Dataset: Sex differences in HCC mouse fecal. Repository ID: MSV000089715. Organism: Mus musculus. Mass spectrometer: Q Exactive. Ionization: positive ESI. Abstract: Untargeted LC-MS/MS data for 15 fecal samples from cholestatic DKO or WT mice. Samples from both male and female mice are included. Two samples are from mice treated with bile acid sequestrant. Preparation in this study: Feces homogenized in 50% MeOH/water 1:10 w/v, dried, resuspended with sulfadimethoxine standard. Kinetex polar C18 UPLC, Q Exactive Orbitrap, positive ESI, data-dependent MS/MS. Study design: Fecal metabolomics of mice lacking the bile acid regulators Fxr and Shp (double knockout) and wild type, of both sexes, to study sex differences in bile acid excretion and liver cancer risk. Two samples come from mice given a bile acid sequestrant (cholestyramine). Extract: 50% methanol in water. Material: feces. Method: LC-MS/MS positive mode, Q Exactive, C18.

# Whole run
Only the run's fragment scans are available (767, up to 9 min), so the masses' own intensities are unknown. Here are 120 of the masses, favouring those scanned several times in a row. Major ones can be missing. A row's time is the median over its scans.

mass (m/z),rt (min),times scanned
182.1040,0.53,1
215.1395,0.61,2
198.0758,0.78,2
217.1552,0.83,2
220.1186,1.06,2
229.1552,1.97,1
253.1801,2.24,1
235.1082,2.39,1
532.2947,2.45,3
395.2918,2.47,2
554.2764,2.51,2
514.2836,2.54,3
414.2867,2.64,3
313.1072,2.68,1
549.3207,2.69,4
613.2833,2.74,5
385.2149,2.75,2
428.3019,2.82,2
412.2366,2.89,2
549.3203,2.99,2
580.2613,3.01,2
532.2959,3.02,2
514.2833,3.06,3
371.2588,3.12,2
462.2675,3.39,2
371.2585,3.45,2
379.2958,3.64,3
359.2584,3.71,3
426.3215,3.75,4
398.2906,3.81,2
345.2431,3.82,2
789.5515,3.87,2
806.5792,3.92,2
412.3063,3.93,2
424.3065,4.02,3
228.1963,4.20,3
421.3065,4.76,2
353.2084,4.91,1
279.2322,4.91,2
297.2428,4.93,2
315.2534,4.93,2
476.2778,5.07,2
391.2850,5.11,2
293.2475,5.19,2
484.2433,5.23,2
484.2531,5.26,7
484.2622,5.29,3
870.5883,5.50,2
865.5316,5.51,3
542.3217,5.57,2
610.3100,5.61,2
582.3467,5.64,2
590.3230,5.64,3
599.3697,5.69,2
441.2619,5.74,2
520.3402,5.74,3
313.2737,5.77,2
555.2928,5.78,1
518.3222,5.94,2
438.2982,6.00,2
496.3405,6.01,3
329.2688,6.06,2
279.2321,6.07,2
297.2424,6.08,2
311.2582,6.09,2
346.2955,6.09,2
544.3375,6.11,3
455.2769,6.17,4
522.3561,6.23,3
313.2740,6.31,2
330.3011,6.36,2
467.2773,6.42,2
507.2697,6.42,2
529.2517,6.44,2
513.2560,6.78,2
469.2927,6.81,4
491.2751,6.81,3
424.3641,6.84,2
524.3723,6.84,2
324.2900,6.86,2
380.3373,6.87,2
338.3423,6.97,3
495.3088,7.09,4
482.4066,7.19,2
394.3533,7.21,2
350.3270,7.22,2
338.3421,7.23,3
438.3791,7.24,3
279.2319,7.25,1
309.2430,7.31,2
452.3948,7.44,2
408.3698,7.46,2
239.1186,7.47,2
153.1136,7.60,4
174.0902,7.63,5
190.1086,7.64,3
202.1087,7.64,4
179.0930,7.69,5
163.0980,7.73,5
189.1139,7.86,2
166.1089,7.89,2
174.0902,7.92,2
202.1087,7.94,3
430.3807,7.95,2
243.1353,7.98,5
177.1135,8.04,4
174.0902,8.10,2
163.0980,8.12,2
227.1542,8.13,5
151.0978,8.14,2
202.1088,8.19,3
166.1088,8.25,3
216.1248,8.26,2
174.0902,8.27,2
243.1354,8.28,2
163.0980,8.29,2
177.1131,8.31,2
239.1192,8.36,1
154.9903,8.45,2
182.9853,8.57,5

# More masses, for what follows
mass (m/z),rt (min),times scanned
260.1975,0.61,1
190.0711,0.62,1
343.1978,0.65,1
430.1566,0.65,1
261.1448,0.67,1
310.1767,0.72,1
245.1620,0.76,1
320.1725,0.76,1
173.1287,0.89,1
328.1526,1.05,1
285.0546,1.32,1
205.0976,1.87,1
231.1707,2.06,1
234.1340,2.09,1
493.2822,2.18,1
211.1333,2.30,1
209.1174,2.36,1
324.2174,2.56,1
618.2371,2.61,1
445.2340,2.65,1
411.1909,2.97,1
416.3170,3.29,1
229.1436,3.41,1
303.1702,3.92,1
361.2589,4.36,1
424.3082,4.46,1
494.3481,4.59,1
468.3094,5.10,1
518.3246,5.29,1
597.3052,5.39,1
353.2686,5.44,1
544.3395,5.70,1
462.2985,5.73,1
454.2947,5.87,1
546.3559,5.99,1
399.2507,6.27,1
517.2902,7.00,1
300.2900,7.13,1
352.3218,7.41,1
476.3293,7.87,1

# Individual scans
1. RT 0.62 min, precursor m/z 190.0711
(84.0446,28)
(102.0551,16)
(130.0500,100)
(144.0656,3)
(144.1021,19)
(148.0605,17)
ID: Level 2: N-acetyl-dl-glutamic acid | C7H11NO5 | [M+H]+ | O=C(O)C(CCC(=O)O)NC(C)=O. (Organic acids and derivatives > Carboxylic acids and derivatives).
Annotated peaks: 84.0446 = C4H6NO+ loss of C3H6O4; 102.0551 = C4H8NO2+ loss of C3H4O3; 130.0500 = C5H8NO3+ (*CC(NC(C)=O)C(=O)O); 144.0656 = C6H10NO3+ loss of CH2O2; 148.0605 = C5H10NO4+ loss of C2H2O

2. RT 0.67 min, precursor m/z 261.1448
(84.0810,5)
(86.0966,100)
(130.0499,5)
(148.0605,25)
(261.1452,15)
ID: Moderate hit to Leu-Glu, CC(C)CC(N)C(=O)NC(CCC(=O)O)C(=O)O; C11H20N2O5 as [M+H]+. The formula is firmer than the structure. Ambiguous: Isoleucylglutamate (CCC(C)C(N)C(=O)NC(CCC(=O)O)C(=O)O) fits too. Class: Organic acids and derivatives / Carboxylic acids and derivatives.
Annotated peaks: 84.0810 = C5H10N+ loss of C6H11NO5; 86.0966 = C5H12N+ loss of C6H9NO5; 130.0499 = C5H8NO3+ loss of C6H13NO2; 148.0605 = C5H10NO4+ loss of C6H11NO; 261.1452 = C11H21N2O5+ precursor

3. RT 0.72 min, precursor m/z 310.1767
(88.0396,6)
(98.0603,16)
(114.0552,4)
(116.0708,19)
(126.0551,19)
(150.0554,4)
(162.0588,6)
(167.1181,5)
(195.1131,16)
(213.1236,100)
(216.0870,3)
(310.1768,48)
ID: [M+H]+ of C15H23N3O4; probably Pro-Pro-Pro, O=C(O)C1CCCN1C(=O)C1CCCN1C(=O)C1CCCN1 or a near isomer. Class: Polypeptides.
Annotated peaks: 88.0396 = C3H6NO2+; 98.0603 = C5H8NO+; 116.0708 = C5H10NO2+ loss of C10H14N2O2; 126.0551 = C6H8NO2+ loss of C9H16N2O2; 150.0554 = C8H8NO2+ loss of C7H16N2O2; 167.1181 = C9H15N2O+ loss of C6H9NO3; 195.1131 = C10H15N2O2+ loss of C5H9NO2; 213.1236 = C10H17N2O3+ loss of C5H7NO; 310.1768 = C15H24N3O4+ precursor

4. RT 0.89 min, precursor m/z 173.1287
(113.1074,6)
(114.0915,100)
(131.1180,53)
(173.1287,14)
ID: [M+H]+ of C8H16N2O2, probably N-(4-acetamidobutyl)acetamide, CC(=O)NCCCCNC(C)=O. Class: Carboxylic acids and derivatives.
Annotated peaks: 113.1074 = C6H13N2+ loss of C2H4O2; 114.0915 = C6H12NO+ (*CCCCNC(C)=O); 131.1180 = C6H15N2O+ loss of C2H2O; 173.1287 = C8H17N2O2+ precursor
Candidates for C8H16N2O2 [M+H]+, with the chance of each: N-(4-acetamidobutyl)acetamide, CC(=O)NCCCCNC(C)=O (0.77); none of these (0.23)

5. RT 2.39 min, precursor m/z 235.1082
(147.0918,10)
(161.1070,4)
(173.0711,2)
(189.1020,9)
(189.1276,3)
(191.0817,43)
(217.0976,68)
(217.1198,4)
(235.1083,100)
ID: Tentatively 4-(2-hydroxyethyl)-6,7-dimethyl-1H-quinoxaline-2,3-dione, Cc1cc2[nH]c(=O)c(=O)n(CCO)c2cc1C (C12H14N2O3, [M+H]+).
Annotated peaks: 147.0918 = C9H11N2+ loss of C3H4O3; 161.1070 = C10H13N2+ loss of C2H2O3; 189.1020 = C11H13N2O+ loss of CH2O2; 191.0817 = C10H11N2O2+ loss of C2H4O; 217.0976 = C12H13N2O2+ loss of H2O; 235.1083 = C12H15N2O3+ precursor
Candidates for C12H14N2O3 [M+H]+, with the chance of each: 4-(2-hydroxyethyl)-6,7-dimethyl-1H-quinoxaline-2,3-dione, Cc1cc2[nH]c(=O)c(=O)n(CCO)c2cc1C (0.55); none of these (0.45)

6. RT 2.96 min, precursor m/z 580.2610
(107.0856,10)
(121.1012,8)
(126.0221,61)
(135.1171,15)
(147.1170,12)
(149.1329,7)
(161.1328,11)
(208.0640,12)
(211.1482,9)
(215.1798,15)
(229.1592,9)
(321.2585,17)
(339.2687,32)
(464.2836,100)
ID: [M+H]+ of C26H45NO9S2; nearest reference CC(CCC(=O)NCCS(=O)(=O)O)C1CCC2C3CCC4CC(OS(=O)(=O)O)CCC4(C)C3CC(O)C12C, or a close isomer. Ambiguous: CC(CCC(=O)NCCS(=O)(=O)O)C1CCC2C3C(O)CC4CC(OS(=O)(=O)O)CCC4(C)C3CCC12C fits too.
Annotated peaks: 107.0856 = C8H11+; 121.1012 = C9H13+; 126.0221 = C2H8NO3S+; 135.1171 = C10H15+; 147.1170 = C11H15+; 149.1329 = C11H17+; 161.1328 = C12H17+; 208.0640 = C7H14NO4S+; 211.1482 = C16H19+; 215.1798 = C16H23+; 229.1592 = C16H21O+; 321.2585 = C24H33+; 339.2687 = C24H35O+

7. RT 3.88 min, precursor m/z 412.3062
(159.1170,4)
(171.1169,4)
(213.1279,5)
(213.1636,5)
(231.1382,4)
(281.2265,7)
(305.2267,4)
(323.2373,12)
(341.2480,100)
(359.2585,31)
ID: Tentatively Norcholic acid, CC(CC(=O)O)C1CCC2C3C(O)CC4CC(O)CCC4(C)C3CC(O)C12C (C23H38O5, [M+NH4]+). Class: Steroids and steroid derivatives.
Annotated peaks: 159.1170 = C12H15+; 213.1279 = C15H17O+; 213.1636 = C16H21+; 281.2265 = C21H29+; 323.2373 = C23H31O+; 341.2480 = C23H33O2+; 359.2585 = C23H35O3+ loss of 2 H2O + NH3
Candidates for C23H38O5 [M+NH4]+, with the chance of each: Norcholic acid, CC(CC(=O)O)C1CCC2C3C(O)CC4CC(O)CCC4(C)C3CC(O)C12C (0.53); CC(CCC(=O)O)C1CCC2C1C(O)CC1C2C(O)CC2CC(O)CCC21C (0.08); CC(CCC(=O)O)C1CCC2C3C(O)CC4CC(O)CCC4C3CC(O)C12C (0.05); Noravicholic acid, CC(CC(=O)O)C1C(O)CC2C3C(O)CC4CC(O)CCC4(C)C3CCC21C (0.04); CC(CCC(=O)O)C1C(O)CC2C1CCC1C2C(O)CC2CC(O)CCC21C (0.04); none of these (0.26)

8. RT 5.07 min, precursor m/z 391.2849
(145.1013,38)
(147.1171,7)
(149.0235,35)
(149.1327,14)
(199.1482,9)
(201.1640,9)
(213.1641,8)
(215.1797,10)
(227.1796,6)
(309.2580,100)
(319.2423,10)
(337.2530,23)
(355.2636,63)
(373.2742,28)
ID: [M+H]+, C24H38O4, CC(CCC(=O)O)C1CCC2C3CCC4CC(O)CCC4(C)C3CC(=O)C12C, 12-Ketolithocholic acid [level 2]. (Steroids and steroid derivatives).
Annotated peaks: 145.1013 = C11H13+; 147.1171 = C11H15+; 149.1327 = C11H17+; 199.1482 = C15H19+ loss of C9H20O4; 201.1640 = C15H21+ loss of C9H18O4; 213.1641 = C16H21+ loss of C8H18O4; 215.1797 = C16H23+ loss of C8H16O4; 227.1796 = C17H23+ loss of C7H16O4; 309.2580 = C23H33+; 319.2423 = C24H31+; 337.2530 = C24H33O+ loss of 3 H2O; 355.2636 = C24H35O2+ loss of 2 H2O; 373.2742 = C24H37O3+ loss of H2O

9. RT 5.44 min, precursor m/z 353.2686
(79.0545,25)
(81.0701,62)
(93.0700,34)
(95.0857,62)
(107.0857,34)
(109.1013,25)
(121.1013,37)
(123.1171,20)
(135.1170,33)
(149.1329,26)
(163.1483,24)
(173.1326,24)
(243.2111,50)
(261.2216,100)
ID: Lipid MG 18:3 (C21H36O4, [M+H]+); chains and positions are not fixed.
Annotated peaks: 79.0545 = C6H7+; 81.0701 = C6H9+; 93.0700 = C7H9+; 95.0857 = C7H11+; 107.0857 = C8H11+; 109.1013 = C8H13+; 121.1013 = C9H13+; 123.1171 = C9H15+; 135.1170 = C10H15+; 149.1329 = C11H17+; 163.1483 = C12H19+ loss of C9H18O4; 173.1326 = C13H17+; 243.2111 = C18H27+; 261.2216 = C18H29O+ loss of C3H8O3

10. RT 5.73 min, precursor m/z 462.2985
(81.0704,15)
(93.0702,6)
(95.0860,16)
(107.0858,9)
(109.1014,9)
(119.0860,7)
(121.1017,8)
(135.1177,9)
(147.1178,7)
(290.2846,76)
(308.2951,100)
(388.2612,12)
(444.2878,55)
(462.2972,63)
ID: Likely the lipid LPE O-18:3 (C23H44NO6P, [M+H]+).
Annotated peaks: 81.0704 = C6H9+; 93.0702 = C7H9+; 95.0860 = C7H11+; 107.0858 = C8H11+; 109.1014 = C8H13+; 119.0860 = C9H11+; 121.1017 = C9H13+; 135.1177 = C10H15+; 147.1178 = C11H15+; 290.2846 = C20H36N+ loss of C3H9O6P; 308.2951 = C20H38NO+ loss of C3H7O5P; 388.2612 = C20H39NO4P+ loss of C3H6O2; 444.2878 = C23H43NO5P+ loss of H2O; 462.2972 = C23H45NO6P+ precursor

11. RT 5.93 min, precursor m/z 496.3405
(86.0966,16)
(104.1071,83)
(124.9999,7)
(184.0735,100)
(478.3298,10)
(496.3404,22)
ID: Lipid: LPC 16:0 (C24H50NO7P, [M+H]+).
Annotated peaks: 86.0966 = C5H12N+; 104.1071 = C5H14NO+; 124.9999 = C2H6O4P+; 184.0735 = C5H15NO4P+; 478.3298 = C24H49NO6P+ loss of H2O; 496.3404 = C24H51NO7P+ precursor

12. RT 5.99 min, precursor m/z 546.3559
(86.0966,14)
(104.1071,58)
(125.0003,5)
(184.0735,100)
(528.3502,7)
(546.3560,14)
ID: Fragments are those of a lysophosphatidylcholine. Mass fits LPC 20:3, C28H52NO7P, as [M+H]+.
Annotated peaks: 86.0966 = C5H12N+; 104.1071 = C5H14NO+; 125.0003 = C2H6O4P+; 184.0735 = C5H15NO4P+; 546.3560 = C28H53NO7P+ precursor

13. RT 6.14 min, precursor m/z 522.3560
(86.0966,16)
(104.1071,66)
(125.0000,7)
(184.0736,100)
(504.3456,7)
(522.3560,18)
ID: Level 3: LPC 18:1 | C26H52NO7P | [M+H]+. The chain is known only by its carbons and double bonds.
Annotated peaks: 86.0966 = C5H12N+; 104.1071 = C5H14NO+; 125.0000 = C2H6O4P+; 184.0736 = C5H15NO4P+; 504.3456 = C26H51NO6P+ loss of H2O; 522.3560 = C26H53NO7P+ precursor

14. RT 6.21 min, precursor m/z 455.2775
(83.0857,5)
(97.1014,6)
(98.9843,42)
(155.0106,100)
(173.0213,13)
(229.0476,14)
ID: Tentatively the lipid LPG O-15:1 (C21H43O8P, [M+H]+).
Annotated peaks: 83.0857 = C6H11+; 97.1014 = C7H13+; 98.9843 = H4O4P+; 155.0106 = C3H8O5P+; 173.0213 = C3H10O6P+; 229.0476 = C6H14O7P+

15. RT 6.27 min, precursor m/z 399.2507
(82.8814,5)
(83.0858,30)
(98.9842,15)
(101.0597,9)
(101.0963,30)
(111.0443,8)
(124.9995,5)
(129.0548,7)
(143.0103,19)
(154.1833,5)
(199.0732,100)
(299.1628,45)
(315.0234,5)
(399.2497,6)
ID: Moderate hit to Tri(butoxyethyl)phosphate, CCCCOCCOP(=O)(OCCOCCCC)OCCOCCCC; C18H39O7P as [M+H]+. The formula is firmer than the structure. Compound class: Organic phosphoric acids and derivatives.
Annotated peaks: 83.0858 = C6H11+; 98.9842 = H4O4P+; 101.0963 = C6H13O+; 124.9995 = C2H6O4P+; 143.0103 = C2H8O5P+; 199.0732 = C6H16O5P+; 299.1628 = C12H28O6P+ loss of C6H12O; 399.2497 = C18H40O7P+ precursor

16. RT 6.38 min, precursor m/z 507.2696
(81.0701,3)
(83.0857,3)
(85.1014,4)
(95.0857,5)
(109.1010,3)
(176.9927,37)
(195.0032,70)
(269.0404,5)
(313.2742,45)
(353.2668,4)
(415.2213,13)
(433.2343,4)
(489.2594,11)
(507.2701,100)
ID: Lipid LPG 16:0 (C22H45O9P, [M+Na]+); chains and positions are not fixed.
Annotated peaks: 81.0701 = C6H9+; 85.1014 = C6H13+; 95.0857 = C7H11+; 176.9927 = C3H7NaO5P+; 195.0032 = C3H9NaO6P+; 269.0404 = C6H15NaO8P+; 313.2742 = C19H37O3+ loss of C3H8NaO6P; 353.2668 = C19H38NaO4+ loss of C3H7O5P; 415.2213 = C19H37NaO6P+ loss of C3H8O3; 489.2594 = C22H43NaO8P+ loss of H2O; 507.2701 = C22H45NaO9P+ precursor

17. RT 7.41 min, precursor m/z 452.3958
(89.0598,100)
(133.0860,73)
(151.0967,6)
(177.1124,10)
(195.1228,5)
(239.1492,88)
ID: [M+NH4]+ of C24H50O6; probably CCCCCCCCCCCCCCOCCOCCOCCOCCOCCO or a near isomer. Class: Organooxygen compounds.
Annotated peaks: 151.0967 = C6H15O4+; 195.1228 = C8H19O5+; 239.1492 = C10H23O6+

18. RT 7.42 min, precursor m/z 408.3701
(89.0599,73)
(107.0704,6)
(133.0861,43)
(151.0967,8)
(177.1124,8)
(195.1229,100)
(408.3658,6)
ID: Tentatively 2-[2-[2-(2-tetradecoxyethoxy)ethoxy]ethoxy]ethanol, CCCCCCCCCCCCCCOCCOCCOCCOCCO or a related isomer (C22H46O5, [M+NH4]+). Class: Organooxygen compounds.
Annotated peaks: 107.0704 = C4H11O3+; 151.0967 = C6H15O4+; 195.1229 = C8H19O5+; 408.3658 = C22H50NO5+ precursor

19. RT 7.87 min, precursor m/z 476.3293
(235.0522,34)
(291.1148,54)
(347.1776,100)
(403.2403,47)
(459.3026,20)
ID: Tentatively bis(2,4-ditert-butylphenyl) hydrogen phosphite, CC(C)(C)c1ccc(OP(O)Oc2ccc(C(C)(C)C)cc2C(C)(C)C)c(C(C)(C)C)c1 (C28H43O3P, [M+NH4]+). Class: Benzene and substituted derivatives.
Annotated peaks: 235.0522 = C12H12O3P+; 291.1148 = C16H20O3P+ loss of C12H27N; 347.1776 = C20H28O3P+ loss of C8H19N; 403.2403 = C24H36O3P+ loss of C4H11N; 459.3026 = C28H44O3P+ loss of NH3
Candidates for C28H43O3P [M+NH4]+, with the chance of each: bis(2,4-ditert-butylphenyl) hydrogen phosphite, CC(C)(C)c1ccc(OP(O)Oc2ccc(C(C)(C)C)cc2C(C)(C)C)c(C(C)(C)C)c1 (0.57); none of these (0.43)

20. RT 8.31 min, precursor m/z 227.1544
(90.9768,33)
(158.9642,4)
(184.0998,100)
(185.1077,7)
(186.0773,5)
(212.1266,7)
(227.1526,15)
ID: N-Isopropyl-N-phenyl-p-phenylenediamine, CC(C)Nc1ccc(Nc2ccccc2)cc1; C15H18N2, [M+H]+. No standard was run. Class: Organonitrogen compounds.
Annotated peaks: 184.0998 = C12H12N2+•; 185.1077 = C12H13N2+ loss of C3H6; 227.1526 = C15H19N2+ precursor
Candidates for C15H18N2 [M+H]+, with the chance of each: N-Isopropyl-N-phenyl-p-phenylenediamine, CC(C)Nc1ccc(Nc2ccccc2)cc1 (0.99); none of these (0.01)

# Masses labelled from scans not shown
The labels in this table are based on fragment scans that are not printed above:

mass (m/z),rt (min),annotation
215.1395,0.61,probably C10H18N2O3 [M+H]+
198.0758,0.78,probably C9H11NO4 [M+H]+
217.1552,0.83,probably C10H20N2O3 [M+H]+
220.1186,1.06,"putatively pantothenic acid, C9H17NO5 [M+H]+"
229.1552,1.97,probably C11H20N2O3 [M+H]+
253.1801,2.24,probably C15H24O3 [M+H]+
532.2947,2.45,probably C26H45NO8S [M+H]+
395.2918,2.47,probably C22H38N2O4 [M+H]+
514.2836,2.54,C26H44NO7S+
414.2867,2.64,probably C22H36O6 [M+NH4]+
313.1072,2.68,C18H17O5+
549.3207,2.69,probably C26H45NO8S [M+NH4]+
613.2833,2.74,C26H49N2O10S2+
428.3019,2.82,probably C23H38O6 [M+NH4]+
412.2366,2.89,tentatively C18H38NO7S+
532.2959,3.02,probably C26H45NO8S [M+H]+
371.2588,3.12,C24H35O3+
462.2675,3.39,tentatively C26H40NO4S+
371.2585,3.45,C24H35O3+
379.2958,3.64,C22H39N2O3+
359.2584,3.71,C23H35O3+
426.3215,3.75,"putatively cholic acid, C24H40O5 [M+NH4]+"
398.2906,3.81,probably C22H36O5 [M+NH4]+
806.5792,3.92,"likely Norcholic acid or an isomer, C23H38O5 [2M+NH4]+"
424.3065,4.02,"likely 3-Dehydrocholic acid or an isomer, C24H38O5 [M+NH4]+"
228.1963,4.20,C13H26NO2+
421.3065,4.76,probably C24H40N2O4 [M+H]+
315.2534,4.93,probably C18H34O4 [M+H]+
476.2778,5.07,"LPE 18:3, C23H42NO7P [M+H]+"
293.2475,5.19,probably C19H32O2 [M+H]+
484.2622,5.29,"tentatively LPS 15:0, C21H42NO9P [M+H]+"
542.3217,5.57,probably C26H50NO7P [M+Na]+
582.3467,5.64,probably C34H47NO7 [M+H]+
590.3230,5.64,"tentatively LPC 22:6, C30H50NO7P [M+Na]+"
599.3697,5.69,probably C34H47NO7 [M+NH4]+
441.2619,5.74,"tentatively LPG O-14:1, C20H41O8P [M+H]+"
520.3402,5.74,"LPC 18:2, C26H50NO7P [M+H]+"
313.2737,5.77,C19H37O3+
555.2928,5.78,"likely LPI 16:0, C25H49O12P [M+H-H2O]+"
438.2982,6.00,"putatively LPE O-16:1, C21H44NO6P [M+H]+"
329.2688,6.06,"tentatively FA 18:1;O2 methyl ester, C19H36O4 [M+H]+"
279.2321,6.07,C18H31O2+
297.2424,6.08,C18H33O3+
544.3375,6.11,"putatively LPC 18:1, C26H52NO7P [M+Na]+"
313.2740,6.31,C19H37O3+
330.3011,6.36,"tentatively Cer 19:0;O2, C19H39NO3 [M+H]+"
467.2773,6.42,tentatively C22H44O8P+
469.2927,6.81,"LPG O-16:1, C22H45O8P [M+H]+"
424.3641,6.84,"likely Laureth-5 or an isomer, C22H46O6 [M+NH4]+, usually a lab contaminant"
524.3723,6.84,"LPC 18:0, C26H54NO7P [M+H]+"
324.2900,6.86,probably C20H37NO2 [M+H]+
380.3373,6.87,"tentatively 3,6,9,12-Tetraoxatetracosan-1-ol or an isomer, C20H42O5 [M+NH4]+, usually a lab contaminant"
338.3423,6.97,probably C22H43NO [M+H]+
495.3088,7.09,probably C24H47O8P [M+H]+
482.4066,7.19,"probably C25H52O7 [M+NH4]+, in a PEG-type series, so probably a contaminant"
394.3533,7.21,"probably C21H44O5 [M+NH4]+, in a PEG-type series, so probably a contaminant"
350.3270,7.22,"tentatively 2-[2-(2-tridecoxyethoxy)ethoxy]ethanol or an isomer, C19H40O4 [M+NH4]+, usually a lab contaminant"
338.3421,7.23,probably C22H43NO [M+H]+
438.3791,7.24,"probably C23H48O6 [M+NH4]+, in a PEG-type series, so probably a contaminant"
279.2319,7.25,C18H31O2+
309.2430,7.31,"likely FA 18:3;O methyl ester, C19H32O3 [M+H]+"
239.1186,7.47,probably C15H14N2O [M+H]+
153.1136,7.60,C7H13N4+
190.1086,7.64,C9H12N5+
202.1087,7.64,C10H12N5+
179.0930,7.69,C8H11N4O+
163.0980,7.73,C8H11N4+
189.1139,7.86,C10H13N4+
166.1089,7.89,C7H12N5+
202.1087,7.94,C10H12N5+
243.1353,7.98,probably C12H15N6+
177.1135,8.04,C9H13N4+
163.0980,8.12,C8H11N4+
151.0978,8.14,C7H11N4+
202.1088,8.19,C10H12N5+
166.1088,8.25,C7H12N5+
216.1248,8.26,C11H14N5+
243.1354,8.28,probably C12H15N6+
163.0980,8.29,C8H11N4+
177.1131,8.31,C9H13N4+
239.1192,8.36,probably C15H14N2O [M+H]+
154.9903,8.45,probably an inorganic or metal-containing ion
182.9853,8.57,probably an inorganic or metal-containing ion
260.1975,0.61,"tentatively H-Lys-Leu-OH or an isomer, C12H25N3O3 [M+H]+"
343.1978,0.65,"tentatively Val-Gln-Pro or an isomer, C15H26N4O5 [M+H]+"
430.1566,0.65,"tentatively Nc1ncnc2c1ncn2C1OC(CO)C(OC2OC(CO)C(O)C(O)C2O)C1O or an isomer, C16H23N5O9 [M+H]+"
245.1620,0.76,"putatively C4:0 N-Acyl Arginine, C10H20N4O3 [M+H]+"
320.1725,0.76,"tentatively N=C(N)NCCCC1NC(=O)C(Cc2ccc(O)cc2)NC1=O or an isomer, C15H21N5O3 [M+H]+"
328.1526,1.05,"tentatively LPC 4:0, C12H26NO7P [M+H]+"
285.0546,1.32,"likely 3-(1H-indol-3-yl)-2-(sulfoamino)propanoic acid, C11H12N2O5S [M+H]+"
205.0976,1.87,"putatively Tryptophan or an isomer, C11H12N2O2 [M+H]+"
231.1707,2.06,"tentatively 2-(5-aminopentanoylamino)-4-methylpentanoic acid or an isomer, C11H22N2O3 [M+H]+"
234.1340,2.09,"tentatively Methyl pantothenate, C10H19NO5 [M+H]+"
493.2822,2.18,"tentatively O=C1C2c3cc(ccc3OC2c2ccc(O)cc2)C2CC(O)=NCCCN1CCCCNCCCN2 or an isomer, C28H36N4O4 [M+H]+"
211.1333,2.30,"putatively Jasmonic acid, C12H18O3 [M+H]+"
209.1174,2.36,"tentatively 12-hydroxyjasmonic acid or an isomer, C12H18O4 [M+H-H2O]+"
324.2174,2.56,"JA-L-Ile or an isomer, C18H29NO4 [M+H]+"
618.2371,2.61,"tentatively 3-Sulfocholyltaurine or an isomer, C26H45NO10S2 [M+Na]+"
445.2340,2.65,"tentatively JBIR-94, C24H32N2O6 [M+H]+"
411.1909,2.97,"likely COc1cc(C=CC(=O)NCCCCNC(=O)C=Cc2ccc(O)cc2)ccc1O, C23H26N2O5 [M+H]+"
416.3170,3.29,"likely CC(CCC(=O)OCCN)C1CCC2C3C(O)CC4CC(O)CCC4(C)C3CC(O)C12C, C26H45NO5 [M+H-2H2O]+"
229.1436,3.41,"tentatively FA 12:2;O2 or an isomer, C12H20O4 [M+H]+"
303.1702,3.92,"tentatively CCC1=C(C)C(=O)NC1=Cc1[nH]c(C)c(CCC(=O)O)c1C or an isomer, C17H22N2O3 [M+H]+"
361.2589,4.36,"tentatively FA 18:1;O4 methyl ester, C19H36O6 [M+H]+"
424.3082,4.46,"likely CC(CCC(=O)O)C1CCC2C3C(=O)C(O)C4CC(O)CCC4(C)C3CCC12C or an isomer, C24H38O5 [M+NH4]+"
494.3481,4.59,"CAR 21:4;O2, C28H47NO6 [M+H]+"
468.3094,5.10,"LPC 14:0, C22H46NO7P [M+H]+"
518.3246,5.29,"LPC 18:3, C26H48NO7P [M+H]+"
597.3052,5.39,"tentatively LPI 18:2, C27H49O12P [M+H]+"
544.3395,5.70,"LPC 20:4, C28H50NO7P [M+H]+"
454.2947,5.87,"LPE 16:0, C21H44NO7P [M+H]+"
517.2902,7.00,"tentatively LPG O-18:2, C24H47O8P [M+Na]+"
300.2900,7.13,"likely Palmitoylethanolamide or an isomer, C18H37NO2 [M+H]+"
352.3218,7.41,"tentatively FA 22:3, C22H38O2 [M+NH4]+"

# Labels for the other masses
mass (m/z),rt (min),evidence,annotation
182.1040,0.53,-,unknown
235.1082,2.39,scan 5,"tentatively 4-(2-hydroxyethyl)-6,7-dimethyl-1H-quinoxaline-2,3-dione, C12H14N2O3 [M+H]+"
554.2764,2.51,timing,probably [M+Na]+ of the molecule that gives 532.2947 (C26H45NO8S)
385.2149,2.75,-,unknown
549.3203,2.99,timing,probably [M+NH4]+ of the molecule that gives 532.2959 (C26H45NO8S)
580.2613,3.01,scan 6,"tentatively CC(CCC(=O)NCCS(=O)(=O)O)C1CCC2C3CCC4CC(OS(=O)(=O)O)CCC4(C)C3CC(O)C12C or an isomer, C26H45NO9S2 [M+H]+"
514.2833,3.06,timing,probably [M+H-H2O]+ of the molecule that gives 532.2959 (C26H45NO8S)
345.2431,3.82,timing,probably [M+H-2H2O]+ of the molecule that gives 398.2906 (C22H36O5)
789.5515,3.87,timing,probably [2M+H]+ of the molecule that gives 806.5792 (likely Norcholic acid or an isomer)
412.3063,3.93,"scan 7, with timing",probably [M+NH4]+ of the molecule that gives 806.5792 (likely Norcholic acid or an isomer)
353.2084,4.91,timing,probably [M+K]+ of the molecule that gives 315.2534 (C18H34O4)
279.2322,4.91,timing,probably [M+H-2H2O]+ of the molecule that gives 315.2534 (C18H34O4)
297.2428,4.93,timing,probably [M+H-H2O]+ of the molecule that gives 315.2534 (C18H34O4)
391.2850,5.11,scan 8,"putatively 12-Ketolithocholic acid, C24H38O4 [M+H]+"
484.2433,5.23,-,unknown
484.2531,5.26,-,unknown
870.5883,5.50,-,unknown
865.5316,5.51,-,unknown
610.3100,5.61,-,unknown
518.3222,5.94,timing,probably [M+Na]+ of the molecule that gives 496.3405 (LPC 16:0)
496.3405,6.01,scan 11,"LPC 16:0, C24H50NO7P [M+H]+"
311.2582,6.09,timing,probably [M+H-H2O]+ of the molecule that gives 329.2688 (tentatively FA 18:1;O2 methyl ester)
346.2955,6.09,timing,probably [M+NH4]+ of the molecule that gives 329.2688 (tentatively FA 18:1;O2 methyl ester)
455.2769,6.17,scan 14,"tentatively LPG O-15:1, C21H43O8P [M+H]+"
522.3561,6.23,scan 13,"LPC 18:1, C26H52NO7P [M+H]+"
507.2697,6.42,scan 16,"LPG 16:0, C22H45O9P [M+Na]+"
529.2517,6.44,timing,probably [M+2Na-H]+ of the molecule that gives 507.2697 (LPG 16:0)
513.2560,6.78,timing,probably [M+2Na-H]+ of the molecule that gives 469.2927 (LPG O-16:1)
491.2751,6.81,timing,probably [M+Na]+ of the molecule that gives 469.2927 (LPG O-16:1)
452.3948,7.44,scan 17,"likely CCCCCCCCCCCCCCOCCOCCOCCOCCOCCO or an isomer, C24H50O6 [M+NH4]+, usually a lab contaminant"
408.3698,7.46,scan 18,"tentatively 2-[2-[2-(2-tetradecoxyethoxy)ethoxy]ethoxy]ethanol or an isomer, C22H46O5 [M+NH4]+, usually a lab contaminant"
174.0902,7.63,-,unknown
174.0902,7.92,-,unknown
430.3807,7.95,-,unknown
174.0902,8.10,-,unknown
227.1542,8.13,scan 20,"N-Isopropyl-N-phenyl-p-phenylenediamine, C15H18N2 [M+H]+, usually a lab contaminant"
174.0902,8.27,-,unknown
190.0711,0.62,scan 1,"putatively N-acetyl-dl-glutamic acid, C7H11NO5 [M+H]+"
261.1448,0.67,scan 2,"tentatively Leu-Glu or an isomer, C11H20N2O5 [M+H]+"
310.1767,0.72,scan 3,"likely Pro-Pro-Pro or an isomer, C15H23N3O4 [M+H]+"
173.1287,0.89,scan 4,"likely N-(4-acetamidobutyl)acetamide, C8H16N2O2 [M+H]+"
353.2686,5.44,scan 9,"MG 18:3, C21H36O4 [M+H]+"
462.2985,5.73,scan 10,"likely LPE O-18:3, C23H44NO6P [M+H]+"
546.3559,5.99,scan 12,"LPC 20:3, C28H52NO7P [M+H]+"
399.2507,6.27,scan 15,"tentatively Tri(butoxyethyl)phosphate or an isomer, C18H39O7P [M+H]+, usually a lab contaminant"
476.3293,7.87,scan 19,"tentatively bis(2,4-ditert-butylphenyl) hydrogen phosphite, C28H43O3P [M+NH4]+, usually a lab contaminant"

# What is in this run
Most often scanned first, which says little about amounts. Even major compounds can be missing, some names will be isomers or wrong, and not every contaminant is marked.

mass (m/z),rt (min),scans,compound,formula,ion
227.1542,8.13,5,"N-Isopropyl-N-phenyl-p-phenylenediamine, usually a lab contaminant",C15H18N2,[M+H]+
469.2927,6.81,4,LPG O-16:1,C22H45O8P,[M+H]+
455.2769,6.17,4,tentatively LPG O-15:1,C21H43O8P,[M+H]+
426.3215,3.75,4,putatively cholic acid,C24H40O5,[M+NH4]+
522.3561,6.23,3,LPC 18:1,C26H52NO7P,[M+H]+
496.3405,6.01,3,LPC 16:0,C24H50NO7P,[M+H]+
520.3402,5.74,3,LPC 18:2,C26H50NO7P,[M+H]+
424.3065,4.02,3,likely 3-Dehydrocholic acid or an isomer,C24H38O5,[M+NH4]+
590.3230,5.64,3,tentatively LPC 22:6,C30H50NO7P,[M+Na]+
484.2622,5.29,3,tentatively LPS 15:0,C21H42NO9P,[M+H]+
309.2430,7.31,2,likely FA 18:3;O methyl ester,C19H32O3,[M+H]+
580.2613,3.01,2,tentatively CC(CCC(=O)NCCS(=O)(=O)O)C1CCC2C3CCC4CC(OS(=O)(=O)O)CCC4(C)C3CC(O)C12C or an isomer,C26H45NO9S2,[M+H]+
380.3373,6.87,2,"tentatively 3,6,9,12-Tetraoxatetracosan-1-ol or an isomer, usually a lab contaminant",C20H42O5,[M+NH4]+
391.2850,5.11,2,putatively 12-Ketolithocholic acid,C24H38O4,[M+H]+
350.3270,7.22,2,"tentatively 2-[2-(2-tridecoxyethoxy)ethoxy]ethanol or an isomer, usually a lab contaminant",C19H40O4,[M+NH4]+
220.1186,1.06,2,putatively pantothenic acid,C9H17NO5,[M+H]+
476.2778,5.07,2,LPE 18:3,C23H42NO7P,[M+H]+
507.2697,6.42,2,LPG 16:0,C22H45O9P,[M+Na]+
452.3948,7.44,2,"likely CCCCCCCCCCCCCCOCCOCCOCCOCCOCCO or an isomer, usually a lab contaminant",C24H50O6,[M+NH4]+
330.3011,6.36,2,tentatively Cer 19:0;O2,C19H39NO3,[M+H]+
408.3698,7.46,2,"tentatively 2-[2-[2-(2-tetradecoxyethoxy)ethoxy]ethoxy]ethanol or an isomer, usually a lab contaminant",C22H46O5,[M+NH4]+
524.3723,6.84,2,LPC 18:0,C26H54NO7P,[M+H]+
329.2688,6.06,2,tentatively FA 18:1;O2 methyl ester,C19H36O4,[M+H]+
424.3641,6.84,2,"likely Laureth-5 or an isomer, usually a lab contaminant",C22H46O6,[M+NH4]+
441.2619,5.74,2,tentatively LPG O-14:1,C20H41O8P,[M+H]+
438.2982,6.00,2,putatively LPE O-16:1,C21H44NO6P,[M+H]+
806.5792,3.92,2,likely Norcholic acid or an isomer,C23H38O5,[2M+NH4]+
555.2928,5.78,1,likely LPI 16:0,C25H49O12P,[M+H-H2O]+
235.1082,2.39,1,"tentatively 4-(2-hydroxyethyl)-6,7-dimethyl-1H-quinoxaline-2,3-dione",C12H14N2O3,[M+H]+
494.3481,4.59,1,CAR 21:4;O2,C28H47NO6,[M+H]+
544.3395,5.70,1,LPC 20:4,C28H50NO7P,[M+H]+
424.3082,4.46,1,likely CC(CCC(=O)O)C1CCC2C3C(=O)C(O)C4CC(O)CCC4(C)C3CCC12C or an isomer,C24H38O5,[M+NH4]+
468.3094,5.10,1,LPC 14:0,C22H46NO7P,[M+H]+
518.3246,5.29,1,LPC 18:3,C26H48NO7P,[M+H]+
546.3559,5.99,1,LPC 20:3,C28H52NO7P,[M+H]+
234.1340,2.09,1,tentatively Methyl pantothenate,C10H19NO5,[M+H]+
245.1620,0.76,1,putatively C4:0 N-Acyl Arginine,C10H20N4O3,[M+H]+
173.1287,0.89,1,likely N-(4-acetamidobutyl)acetamide,C8H16N2O2,[M+H]+
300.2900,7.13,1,likely Palmitoylethanolamide or an isomer,C18H37NO2,[M+H]+
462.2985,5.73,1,likely LPE O-18:3,C23H44NO6P,[M+H]+
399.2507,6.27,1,"tentatively Tri(butoxyethyl)phosphate or an isomer, usually a lab contaminant",C18H39O7P,[M+H]+
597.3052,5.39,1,tentatively LPI 18:2,C27H49O12P,[M+H]+
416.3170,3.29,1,likely CC(CCC(=O)OCCN)C1CCC2C3C(O)CC4CC(O)CCC4(C)C3CC(O)C12C,C26H45NO5,[M+H-2H2O]+
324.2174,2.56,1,JA-L-Ile or an isomer,C18H29NO4,[M+H]+
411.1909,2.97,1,likely COc1cc(C=CC(=O)NCCCCNC(=O)C=Cc2ccc(O)cc2)ccc1O,C23H26N2O5,[M+H]+
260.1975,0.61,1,tentatively H-Lys-Leu-OH or an isomer,C12H25N3O3,[M+H]+
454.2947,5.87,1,LPE 16:0,C21H44NO7P,[M+H]+
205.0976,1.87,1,putatively Tryptophan or an isomer,C11H12N2O2,[M+H]+
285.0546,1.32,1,likely 3-(1H-indol-3-yl)-2-(sulfoamino)propanoic acid,C11H12N2O5S,[M+H]+
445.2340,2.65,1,tentatively JBIR-94,C24H32N2O6,[M+H]+
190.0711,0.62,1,putatively N-acetyl-dl-glutamic acid,C7H11NO5,[M+H]+
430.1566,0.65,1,tentatively Nc1ncnc2c1ncn2C1OC(CO)C(OC2OC(CO)C(O)C(O)C2O)C1O or an isomer,C16H23N5O9,[M+H]+
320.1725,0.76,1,tentatively N=C(N)NCCCC1NC(=O)C(Cc2ccc(O)cc2)NC1=O or an isomer,C15H21N5O3,[M+H]+
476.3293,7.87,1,"tentatively bis(2,4-ditert-butylphenyl) hydrogen phosphite, usually a lab contaminant",C28H43O3P,[M+NH4]+
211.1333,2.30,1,putatively Jasmonic acid,C12H18O3,[M+H]+
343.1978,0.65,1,tentatively Val-Gln-Pro or an isomer,C15H26N4O5,[M+H]+
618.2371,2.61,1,tentatively 3-Sulfocholyltaurine or an isomer,C26H45NO10S2,[M+Na]+
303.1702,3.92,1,tentatively CCC1=C(C)C(=O)NC1=Cc1[nH]c(C)c(CCC(=O)O)c1C or an isomer,C17H22N2O3,[M+H]+
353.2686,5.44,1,MG 18:3,C21H36O4,[M+H]+
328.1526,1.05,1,tentatively LPC 4:0,C12H26NO7P,[M+H]+
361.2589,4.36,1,tentatively FA 18:1;O4 methyl ester,C19H36O6,[M+H]+
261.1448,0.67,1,tentatively Leu-Glu or an isomer,C11H20N2O5,[M+H]+
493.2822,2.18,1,tentatively O=C1C2c3cc(ccc3OC2c2ccc(O)cc2)C2CC(O)=NCCCN1CCCCNCCCN2 or an isomer,C28H36N4O4,[M+H]+
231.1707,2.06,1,tentatively 2-(5-aminopentanoylamino)-4-methylpentanoic acid or an isomer,C11H22N2O3,[M+H]+
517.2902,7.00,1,tentatively LPG O-18:2,C24H47O8P,[M+Na]+
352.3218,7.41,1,tentatively FA 22:3,C22H38O2,[M+NH4]+
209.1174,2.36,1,tentatively 12-hydroxyjasmonic acid or an isomer,C12H18O4,[M+H-H2O]+
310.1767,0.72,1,likely Pro-Pro-Pro or an isomer,C15H23N3O4,[M+H]+
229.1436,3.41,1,tentatively FA 12:2;O2 or an isomer,C12H20O4,[M+H]+